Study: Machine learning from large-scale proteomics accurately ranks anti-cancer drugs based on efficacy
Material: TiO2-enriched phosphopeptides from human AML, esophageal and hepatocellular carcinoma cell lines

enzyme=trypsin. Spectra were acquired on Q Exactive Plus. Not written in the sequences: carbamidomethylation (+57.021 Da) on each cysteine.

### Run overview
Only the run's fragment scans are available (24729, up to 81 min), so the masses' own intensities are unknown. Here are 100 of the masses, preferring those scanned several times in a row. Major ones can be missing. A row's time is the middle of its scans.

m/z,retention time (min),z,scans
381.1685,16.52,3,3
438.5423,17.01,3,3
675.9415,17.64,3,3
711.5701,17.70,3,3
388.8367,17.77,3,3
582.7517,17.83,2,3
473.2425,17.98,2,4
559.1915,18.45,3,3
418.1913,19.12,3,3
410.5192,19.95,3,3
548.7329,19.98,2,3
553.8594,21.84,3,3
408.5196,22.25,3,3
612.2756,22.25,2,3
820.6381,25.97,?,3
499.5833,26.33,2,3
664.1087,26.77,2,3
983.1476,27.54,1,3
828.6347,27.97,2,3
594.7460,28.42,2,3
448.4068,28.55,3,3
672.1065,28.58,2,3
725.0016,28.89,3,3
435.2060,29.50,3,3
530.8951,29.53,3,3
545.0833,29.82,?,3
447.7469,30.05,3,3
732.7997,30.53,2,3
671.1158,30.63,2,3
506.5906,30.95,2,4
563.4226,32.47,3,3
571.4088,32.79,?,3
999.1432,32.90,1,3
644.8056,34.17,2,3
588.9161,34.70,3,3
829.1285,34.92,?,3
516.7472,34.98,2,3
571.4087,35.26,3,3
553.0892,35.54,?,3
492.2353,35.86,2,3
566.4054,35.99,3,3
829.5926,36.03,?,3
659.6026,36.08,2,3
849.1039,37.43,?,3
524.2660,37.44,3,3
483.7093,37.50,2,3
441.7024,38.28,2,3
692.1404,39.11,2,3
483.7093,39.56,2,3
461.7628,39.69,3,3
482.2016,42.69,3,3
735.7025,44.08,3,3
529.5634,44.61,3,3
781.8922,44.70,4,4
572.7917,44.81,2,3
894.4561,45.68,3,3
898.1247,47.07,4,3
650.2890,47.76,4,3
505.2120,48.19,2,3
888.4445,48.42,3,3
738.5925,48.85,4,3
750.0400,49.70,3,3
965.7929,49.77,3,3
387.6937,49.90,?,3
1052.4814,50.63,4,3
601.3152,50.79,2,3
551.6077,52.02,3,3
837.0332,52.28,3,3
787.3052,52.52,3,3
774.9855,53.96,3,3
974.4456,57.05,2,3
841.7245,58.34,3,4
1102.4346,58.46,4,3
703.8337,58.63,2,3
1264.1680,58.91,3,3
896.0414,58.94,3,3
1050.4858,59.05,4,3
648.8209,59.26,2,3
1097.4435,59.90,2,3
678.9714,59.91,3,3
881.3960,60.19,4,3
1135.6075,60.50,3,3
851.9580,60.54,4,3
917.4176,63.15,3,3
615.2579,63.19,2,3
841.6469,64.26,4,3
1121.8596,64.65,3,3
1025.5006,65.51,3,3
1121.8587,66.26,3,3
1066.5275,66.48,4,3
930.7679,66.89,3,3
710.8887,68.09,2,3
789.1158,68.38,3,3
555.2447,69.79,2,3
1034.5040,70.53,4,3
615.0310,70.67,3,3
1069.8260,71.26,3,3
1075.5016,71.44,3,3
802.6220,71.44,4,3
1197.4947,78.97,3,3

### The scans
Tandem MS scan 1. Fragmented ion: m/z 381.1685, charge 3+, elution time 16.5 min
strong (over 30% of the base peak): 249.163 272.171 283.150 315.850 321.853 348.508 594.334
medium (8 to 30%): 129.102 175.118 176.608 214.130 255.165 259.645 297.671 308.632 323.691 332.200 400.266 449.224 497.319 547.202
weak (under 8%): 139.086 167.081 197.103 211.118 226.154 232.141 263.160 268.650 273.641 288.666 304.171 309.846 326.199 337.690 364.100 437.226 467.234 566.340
Fragment matches: y1 175.12, b2-NH3 197.10, b2 214.13, int(PK) 226.15, y4 2+ 249.16, y2 272.17, b3-H3PO4 283.15, y6-H3PO4 2+ 332.20, p-H3PO4 3+ 348.51, b3-NH3 364.10, y3 400.27, y4 497.32, b5-H3PO4 547.20, y5-H3PO4 566.34
Best match: GRS[Phospho]PS[Phospho]PKPR, 99%
From: Serine/arginine repetitive matrix protein 2 (SRRM2, Q9UQ35)

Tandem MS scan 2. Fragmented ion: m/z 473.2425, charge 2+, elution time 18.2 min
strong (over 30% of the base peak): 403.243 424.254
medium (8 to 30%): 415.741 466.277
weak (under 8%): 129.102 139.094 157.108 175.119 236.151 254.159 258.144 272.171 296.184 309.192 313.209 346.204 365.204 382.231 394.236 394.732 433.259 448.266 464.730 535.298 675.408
Fragment matches: y1-H2O 157.11, y1 175.12, y2-H2O 254.16, y2 272.17, b2-NH3 296.18, b2 313.21, y6-H3PO4 2+ 346.20, b3-H3PO4 382.23, p-H3PO4 2+ 424.25, y4-H2O 448.27, p-NH3 2+ 464.73, y4 466.28, y5-H3PO4 535.30
Best match: RRS[Phospho]PPPR, 99%
From: Serine/arginine-rich splicing factor 3 (SRSF3, P84103) (or a close relative)

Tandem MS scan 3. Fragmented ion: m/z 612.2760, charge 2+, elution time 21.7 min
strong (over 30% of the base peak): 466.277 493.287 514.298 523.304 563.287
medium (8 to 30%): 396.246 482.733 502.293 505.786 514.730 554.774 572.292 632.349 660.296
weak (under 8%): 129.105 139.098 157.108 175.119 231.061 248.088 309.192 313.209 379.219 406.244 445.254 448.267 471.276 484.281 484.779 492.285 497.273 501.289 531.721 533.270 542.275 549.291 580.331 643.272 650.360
Fragment matches: y1-H2O 157.11, y1 175.12, b2 313.21, b3-H3PO4 396.25, y4-H2O 448.27, y4 466.28, p-H3PO4 2+ 563.29, y6-H3PO4 632.35, b5-H3PO4 660.30
Best match: RRT[Phospho]PS[Phospho]PPPR, 99%
From: Serine/arginine repetitive matrix protein 1 (SRRM1, Q8IYB3)

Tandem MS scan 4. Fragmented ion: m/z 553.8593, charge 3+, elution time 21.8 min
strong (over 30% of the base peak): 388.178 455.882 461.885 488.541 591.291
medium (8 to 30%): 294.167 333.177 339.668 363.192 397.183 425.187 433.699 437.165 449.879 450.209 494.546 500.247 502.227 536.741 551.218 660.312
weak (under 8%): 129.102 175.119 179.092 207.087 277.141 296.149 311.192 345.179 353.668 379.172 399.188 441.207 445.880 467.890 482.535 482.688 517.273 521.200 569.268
Fragment matches: y1 175.12, b2-NH3 277.14, b2 294.17, y5 2+ 296.15, y7-H3PO4 2+ 399.19, y8-H3PO4 2+ 482.69, b4-H3PO4 500.25, p-H3PO4 3+ 521.20, y9-H3PO4 2+ 551.22, y5 591.29, y6-H3PO4 660.31
Best match: RHS[Phospho]HS[Phospho]HS[Phospho]PMSTR, 98%
From: Transformer-2 protein homolog beta (TRA2B, P62995)

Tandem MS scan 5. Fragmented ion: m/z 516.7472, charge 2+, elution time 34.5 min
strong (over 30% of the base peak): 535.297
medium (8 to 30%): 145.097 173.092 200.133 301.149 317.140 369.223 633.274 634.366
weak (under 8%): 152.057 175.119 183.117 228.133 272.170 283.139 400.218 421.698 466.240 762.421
Fragment matches: a2 145.10, b2 173.09, y1 175.12, int(QV) 228.13, y2 272.17, b3-H2O 283.14, b3 301.15, y5 2+ 317.14, y3 369.22, b4 400.22, y7-H2O 2+ 421.70, y5-H3PO4 535.30, y5 633.27, y6-H3PO4 634.37, y7-H3PO4 762.42
Best match: TAQVPS[Phospho]PPR, 99%
From: Apoptotic chromatin condensation inducer in the nucleus (ACIN1, Q9UKV3)

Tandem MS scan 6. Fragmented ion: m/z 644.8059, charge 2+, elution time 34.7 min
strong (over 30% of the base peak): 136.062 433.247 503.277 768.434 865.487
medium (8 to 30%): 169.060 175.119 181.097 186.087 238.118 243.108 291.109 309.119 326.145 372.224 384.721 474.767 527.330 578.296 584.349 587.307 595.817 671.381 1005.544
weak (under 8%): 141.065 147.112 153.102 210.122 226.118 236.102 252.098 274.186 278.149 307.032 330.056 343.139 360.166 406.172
Fragment matches: b2-NH3 169.06, y1 175.12, b2 186.09, b3 243.11, y2 274.19, b4-H3PO4 326.15, y8 2+ 384.72, y9 2+ 433.25, y10-H3PO4 2+ 474.77, y11-H3PO4 2+ 503.28, y5 527.33, y6 584.35, p-H3PO4 2+ 595.82, y7 671.38, y8 768.43, y9 865.49, y11-H3PO4 1005.54
Best match: GQGT[Phospho]PPSGPGVVR, 99%
From: Histone-lysine N-methyltransferase 2B (KMT2B, Q9UMN6)

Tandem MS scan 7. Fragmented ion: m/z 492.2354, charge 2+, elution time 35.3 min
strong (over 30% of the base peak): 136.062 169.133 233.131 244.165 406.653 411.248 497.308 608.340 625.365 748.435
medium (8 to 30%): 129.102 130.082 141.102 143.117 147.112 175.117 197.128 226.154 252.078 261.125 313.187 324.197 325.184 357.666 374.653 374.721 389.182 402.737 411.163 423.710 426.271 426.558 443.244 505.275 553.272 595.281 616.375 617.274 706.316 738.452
Fragment matches: y1-H2O 129.10, y1 147.11, b2-CH4SO 197.13, y2-H2O 226.15, a2 233.13, y2 244.17, b2 261.13, y3-H3PO4 313.19, b3-CH4SO 325.18, b3 389.18, y3 411.16, y4-H3PO4 426.27, p-H3PO4 2+ 443.24, y5-H3PO4 497.31, y5 595.28, y6-H3PO4 625.37, y6-NH3 706.32, y7-H3PO4 738.45
Best match: M[Oxidation]LQAIS[Phospho]PK, 60%; or M[Oxidation]LQALS[Phospho]PK, 40%
The sequence fits with Ile and with Leu.
From: Choline-phosphate cytidylyltransferase A (PCYT1A, P49585) (or a close relative)

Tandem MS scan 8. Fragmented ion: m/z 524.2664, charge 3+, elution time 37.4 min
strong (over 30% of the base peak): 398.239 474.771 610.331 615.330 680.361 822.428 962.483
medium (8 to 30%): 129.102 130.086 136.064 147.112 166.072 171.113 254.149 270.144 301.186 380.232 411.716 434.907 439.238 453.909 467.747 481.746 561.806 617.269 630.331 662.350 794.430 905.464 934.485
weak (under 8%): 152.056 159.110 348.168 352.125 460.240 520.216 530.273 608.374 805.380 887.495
Fragment matches: y1-H2O 129.10, y1-NH3 130.09, y1 147.11, b2 171.11, b3-H3PO4 254.15, y3 301.19, b3 352.13, y4 398.24, b9-H3PO4 2+ 481.75, y10 2+ 561.81, y6 608.37, y11 2+ 610.33, y13-H3PO4 2+ 680.36, b9-H3PO4 962.48
Best match: IGT[Phospho]PTRPCPLPPGK, 99%
From: Epidermal growth factor receptor substrate 15 (EPS15, P42566)

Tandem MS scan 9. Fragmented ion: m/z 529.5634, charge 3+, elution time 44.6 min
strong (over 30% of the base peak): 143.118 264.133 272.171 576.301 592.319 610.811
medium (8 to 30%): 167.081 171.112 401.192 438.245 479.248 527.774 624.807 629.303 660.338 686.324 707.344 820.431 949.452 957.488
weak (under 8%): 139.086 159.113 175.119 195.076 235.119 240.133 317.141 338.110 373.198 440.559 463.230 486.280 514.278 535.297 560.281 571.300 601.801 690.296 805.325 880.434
Fragment matches: a2 143.12, b2 171.11, y1 175.12, int(PH) 235.12, b3-H3PO4 240.13, y2 272.17, y5 2+ 317.14, b3 338.11, y4-H3PO4 438.25, int(PHLD) 463.23, y9-H3PO4 2+ 479.25, y10-H3PO4 2+ 527.77, y5-H3PO4 535.30, int(PPHLD) 560.28, b6-H3PO4 571.30, y11-H3PO4 2+ 576.30, y6-H3PO4 592.32, y6 690.30, y7-H3PO4 707.34, y7 805.33, y8-H3PO4 820.43, y9-H3PO4 957.49
Best match: AVS[Phospho]PPHLDGPPS[Phospho]PR, 99%
From: Protein PML (PML, P29590)

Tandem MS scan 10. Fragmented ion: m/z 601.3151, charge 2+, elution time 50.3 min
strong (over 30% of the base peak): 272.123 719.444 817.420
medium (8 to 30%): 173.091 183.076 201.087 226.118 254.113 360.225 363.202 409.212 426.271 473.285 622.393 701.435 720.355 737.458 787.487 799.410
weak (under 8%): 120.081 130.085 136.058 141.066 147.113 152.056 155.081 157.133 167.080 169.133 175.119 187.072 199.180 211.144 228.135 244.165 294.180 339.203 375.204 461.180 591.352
Fragment matches: y1-NH3 130.09, y1 147.11, a2 173.09, b2-H2O 183.08, b2 201.09, int(LP) 211.14, b3-H2O 254.11, b3 272.12, int(PPV) 294.18, y7-H3PO4 2+ 360.23, y7 2+ 409.21, y4-H3PO4 426.27, int(PPVS[Phospho]) 461.18, y6-H3PO4 622.39, y7-H3PO4 719.44, y7-H2O 799.41, y7 817.42
Best match: EAALPPVS[Phospho]PLK, 99%
From: Eukaryotic translation initiation factor 4 gamma 1 (EIF4G1, Q04637)

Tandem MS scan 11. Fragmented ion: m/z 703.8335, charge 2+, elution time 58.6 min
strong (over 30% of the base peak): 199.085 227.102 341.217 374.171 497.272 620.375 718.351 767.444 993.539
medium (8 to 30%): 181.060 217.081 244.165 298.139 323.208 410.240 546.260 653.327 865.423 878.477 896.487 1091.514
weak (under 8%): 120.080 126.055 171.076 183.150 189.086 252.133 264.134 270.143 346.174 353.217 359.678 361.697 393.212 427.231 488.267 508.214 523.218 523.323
Fragment matches: imm(F) 120.08, a2 189.09, b2 217.08, int(PE) 227.10, y2 244.17, b3-H2O 298.14, y3-H2O 323.21, y3 341.22, y6 2+ 359.68, int(PEF) 374.17, y4-H3PO4 410.24, y9-H3PO4 2+ 497.27, y4 508.21, y5-H3PO4 523.32, y9 2+ 546.26, y6-H3PO4 620.38, y6 718.35, y7-H3PO4 767.44, y7 865.42, y8-H3PO4 896.49, y9-H3PO4 993.54, y9 1091.51
Best match: ESVPEFPLS[Phospho]PPK, 99%
From: Stathmin (STMN1, P16949)

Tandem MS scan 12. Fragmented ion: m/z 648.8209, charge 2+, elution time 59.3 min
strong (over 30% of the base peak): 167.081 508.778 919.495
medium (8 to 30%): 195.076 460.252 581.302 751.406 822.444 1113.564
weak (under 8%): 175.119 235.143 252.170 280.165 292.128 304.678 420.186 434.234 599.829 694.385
Fragment matches: y1 175.12, b3-H3PO4 280.17, y4 434.23, y9 2+ 460.25, y10 2+ 508.78, y5 581.30, p-H3PO4 2+ 599.83, y6 694.39, y7 751.41, y8 822.44, y9 919.50
Best match: LS[Phospho]PPAGLFTSAR, 99%
From: Signal transducer and activator of transcription 5A (STAT5A, P42229)

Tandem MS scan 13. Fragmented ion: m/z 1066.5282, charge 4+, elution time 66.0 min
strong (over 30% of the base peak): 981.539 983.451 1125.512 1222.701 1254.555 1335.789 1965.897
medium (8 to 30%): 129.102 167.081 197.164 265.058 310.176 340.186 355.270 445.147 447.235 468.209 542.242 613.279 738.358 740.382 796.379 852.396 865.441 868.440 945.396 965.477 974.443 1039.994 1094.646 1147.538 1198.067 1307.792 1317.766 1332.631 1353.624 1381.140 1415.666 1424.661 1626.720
Fragment matches: y1-H2O 129.10, int(PS[Phospho]) 265.06, y2 310.18, int(PLE) 340.19, b3 355.27, y3 447.24, int(PLESD) 542.24, int(PLESDA) 613.28, y5 738.36, y6 852.40, y7 965.48, y16-H2O 2+ 974.44, y16 2+ 983.45, y17 2+ 1039.99, b10 1094.65, y8 1125.51, y19 2+ 1147.54, y20 2+ 1198.07, b11 1222.70, y9 1254.56, a12 1307.79, b12-H2O 1317.77, y23 2+ 1332.63, b12 1335.79, y10 1353.62, y25-H3PO4 2+ 1415.67, y11 1424.66, y13 1626.72, y16 1965.90
Best match: KIIPTLEEGLQLPS[Phospho]PTATSQLPLESDAVECLNYQHYK, 98%
From: Heterogeneous nuclear ribonucleoprotein K (HNRNPK, P61978)

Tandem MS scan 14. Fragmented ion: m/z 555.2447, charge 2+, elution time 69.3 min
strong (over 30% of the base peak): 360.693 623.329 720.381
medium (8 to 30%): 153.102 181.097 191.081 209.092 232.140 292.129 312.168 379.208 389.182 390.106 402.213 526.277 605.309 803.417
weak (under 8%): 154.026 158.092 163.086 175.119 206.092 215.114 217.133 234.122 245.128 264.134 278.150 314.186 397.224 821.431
Fragment matches: y1-NH3 158.09, y1 175.12, a2 181.10, b2-H2O 191.08, b2 209.09, y2-NH3 215.11, int(PF-CO) 217.13, y2 232.14, int(PF) 245.13, b3-H3PO4 292.13, y5 2+ 312.17, y6 2+ 360.69, y3 379.21, b4-H3PO4 389.18, b3 390.11, y7-H3PO4 2+ 402.21, y4 526.28, y5 623.33, y6 720.38, y7-H3PO4 803.42
Best match: [Gln->pyro-Glu]-QPT[Phospho]PPFFGR, 99%
From: RNA-binding protein 14 (RBM14, Q96PK6)

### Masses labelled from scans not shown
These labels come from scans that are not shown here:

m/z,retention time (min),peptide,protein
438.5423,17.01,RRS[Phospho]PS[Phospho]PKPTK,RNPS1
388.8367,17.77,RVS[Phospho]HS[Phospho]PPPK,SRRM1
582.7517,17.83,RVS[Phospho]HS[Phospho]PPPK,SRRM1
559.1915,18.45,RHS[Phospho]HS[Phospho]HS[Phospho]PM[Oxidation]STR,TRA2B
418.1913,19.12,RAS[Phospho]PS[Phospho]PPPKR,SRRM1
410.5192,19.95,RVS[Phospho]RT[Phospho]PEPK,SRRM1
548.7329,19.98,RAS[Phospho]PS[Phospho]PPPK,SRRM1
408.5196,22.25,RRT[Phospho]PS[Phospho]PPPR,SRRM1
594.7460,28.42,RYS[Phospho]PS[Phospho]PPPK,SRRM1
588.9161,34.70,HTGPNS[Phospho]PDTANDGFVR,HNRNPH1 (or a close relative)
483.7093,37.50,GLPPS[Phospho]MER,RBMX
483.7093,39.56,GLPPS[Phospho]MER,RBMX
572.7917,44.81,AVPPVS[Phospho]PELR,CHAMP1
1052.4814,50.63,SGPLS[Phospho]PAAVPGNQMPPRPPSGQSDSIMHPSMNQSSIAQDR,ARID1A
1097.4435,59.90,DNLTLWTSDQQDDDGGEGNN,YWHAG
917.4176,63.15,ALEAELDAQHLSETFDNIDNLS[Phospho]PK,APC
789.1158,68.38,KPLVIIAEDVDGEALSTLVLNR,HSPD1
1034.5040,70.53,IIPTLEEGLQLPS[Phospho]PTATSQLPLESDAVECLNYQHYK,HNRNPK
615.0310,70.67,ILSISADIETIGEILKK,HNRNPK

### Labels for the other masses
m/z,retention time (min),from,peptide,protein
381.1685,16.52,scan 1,GRS[Phospho]PS[Phospho]PKPR,SRRM2
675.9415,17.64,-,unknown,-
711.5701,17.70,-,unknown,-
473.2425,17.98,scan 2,RRS[Phospho]PPPR,SRSF3 (or a close relative)
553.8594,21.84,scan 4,RHS[Phospho]HS[Phospho]HS[Phospho]PMSTR,TRA2B
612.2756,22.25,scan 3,RRT[Phospho]PS[Phospho]PPPR,SRRM1
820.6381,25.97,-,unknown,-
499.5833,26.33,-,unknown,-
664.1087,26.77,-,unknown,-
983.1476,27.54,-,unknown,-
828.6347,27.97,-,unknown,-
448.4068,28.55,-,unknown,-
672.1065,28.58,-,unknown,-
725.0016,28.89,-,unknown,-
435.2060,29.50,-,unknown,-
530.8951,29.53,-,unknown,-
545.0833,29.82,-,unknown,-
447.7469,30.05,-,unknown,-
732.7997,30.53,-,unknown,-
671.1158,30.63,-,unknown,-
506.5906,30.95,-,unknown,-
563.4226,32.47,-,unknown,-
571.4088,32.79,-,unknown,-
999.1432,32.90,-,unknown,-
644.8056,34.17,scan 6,GQGT[Phospho]PPSGPGVVR,KMT2B
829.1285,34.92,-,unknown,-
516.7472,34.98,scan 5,TAQVPS[Phospho]PPR,ACIN1
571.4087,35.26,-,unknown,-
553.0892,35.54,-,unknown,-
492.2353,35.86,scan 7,M[Oxidation]LQAIS[Phospho]PK (I or L uncertain),PCYT1A (or a close relative)
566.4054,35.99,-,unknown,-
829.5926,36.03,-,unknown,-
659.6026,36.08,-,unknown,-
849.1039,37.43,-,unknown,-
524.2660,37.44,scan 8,IGT[Phospho]PTRPCPLPPGK,EPS15
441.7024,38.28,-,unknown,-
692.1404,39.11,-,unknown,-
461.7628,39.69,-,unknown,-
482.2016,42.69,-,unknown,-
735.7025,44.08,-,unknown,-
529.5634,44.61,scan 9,AVS[Phospho]PPHLDGPPS[Phospho]PR,PML
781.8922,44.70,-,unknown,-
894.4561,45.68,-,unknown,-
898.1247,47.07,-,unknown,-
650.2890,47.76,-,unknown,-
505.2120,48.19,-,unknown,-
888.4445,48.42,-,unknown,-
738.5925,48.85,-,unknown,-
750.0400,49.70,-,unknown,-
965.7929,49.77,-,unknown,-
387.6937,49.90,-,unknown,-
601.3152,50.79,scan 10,EAALPPVS[Phospho]PLK,EIF4G1
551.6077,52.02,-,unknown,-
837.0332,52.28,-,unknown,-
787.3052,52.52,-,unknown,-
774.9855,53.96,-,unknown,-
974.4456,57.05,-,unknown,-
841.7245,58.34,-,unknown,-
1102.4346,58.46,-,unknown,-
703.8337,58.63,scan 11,ESVPEFPLS[Phospho]PPK,STMN1
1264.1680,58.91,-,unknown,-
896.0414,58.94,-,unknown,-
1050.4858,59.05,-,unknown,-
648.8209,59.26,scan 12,LS[Phospho]PPAGLFTSAR,STAT5A
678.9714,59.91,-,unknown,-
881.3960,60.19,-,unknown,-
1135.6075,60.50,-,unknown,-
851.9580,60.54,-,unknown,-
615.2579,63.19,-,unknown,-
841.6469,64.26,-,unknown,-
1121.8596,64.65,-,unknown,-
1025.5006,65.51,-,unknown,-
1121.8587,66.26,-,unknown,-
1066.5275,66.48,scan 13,KIIPTLEEGLQLPS[Phospho]PTATSQLPLESDAVECLNYQHYK,HNRNPK
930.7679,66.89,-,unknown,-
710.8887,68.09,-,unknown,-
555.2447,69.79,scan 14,[Gln->pyro-Glu]-QPT[Phospho]PPFFGR,RBM14
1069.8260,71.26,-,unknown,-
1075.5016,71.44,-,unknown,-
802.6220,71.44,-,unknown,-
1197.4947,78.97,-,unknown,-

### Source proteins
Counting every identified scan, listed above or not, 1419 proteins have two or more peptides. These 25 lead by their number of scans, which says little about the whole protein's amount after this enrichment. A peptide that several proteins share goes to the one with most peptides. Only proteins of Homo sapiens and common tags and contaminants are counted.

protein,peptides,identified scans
"Serine/arginine repetitive matrix protein 1 (SRRM1, Q8IYB3)",54,186
"Nucleophosmin (NPM1, P06748)",27,162
"Serine/arginine repetitive matrix protein 2 (SRRM2, Q9UQ35)",82,146
"Heat shock protein HSP 90-beta (HSP90AB1, P08238)",51,74
"Alpha-2-HS-glycoprotein (AHSG, P12763, Bos taurus), a common contaminant",9,74
"Tubulin beta chain (TUBB, P07437)",30,70
"Actin, cytoplasmic 2 (ACTG1, P63261)",28,63
"Bcl-2-associated transcription factor 1 (BCLAF1, Q9NYF8)",26,47
"60 kDa heat shock protein, mitochondrial (HSPD1, P10809)",25,47
"Transcription intermediary factor 1-beta (TRIM28, Q13263)",16,47
"Tubulin alpha-1B chain (TUBA1B, P68363) (or a close relative)",22,46
"Heterogeneous nuclear ribonucleoproteins C1/C2 (HNRNPC, P07910)",16,46
"Nucleolin (NCL, P19338)",25,40
"Thyroid hormone receptor-associated protein 3 (THRAP3, Q9Y2W1)",22,40
"Vimentin (VIM, P08670)",29,39
"Heat shock cognate 71 kDa protein (HSPA8, P11142)",28,37
"TP53-binding protein 1 (TP53BP1, Q12888)",23,37
"Prelamin-A/C (LMNA, P02545)",19,37
"Elongation factor 1-alpha 1 (EEF1A1, P68104) (or a close relative)",16,37
"Chromosome alignment-maintaining phosphoprotein 1 (CHAMP1, Q96JM3)",19,35
"Heterogeneous nuclear ribonucleoprotein U (HNRNPU, Q00839)",16,35
"Heterogeneous nuclear ribonucleoproteins A2/B1 (HNRNPA2B1, P22626)",18,33
"DNA topoisomerase 2-beta (TOP2B, Q02880)",17,33
"Nuclear ubiquitous casein and cyclin-dependent kinase substrate 1 (NUCKS1, Q9H1E3)",12,31
"Heterogeneous nuclear ribonucleoprotein A1 (HNRNPA1, P09651) (or a close relative)",17,30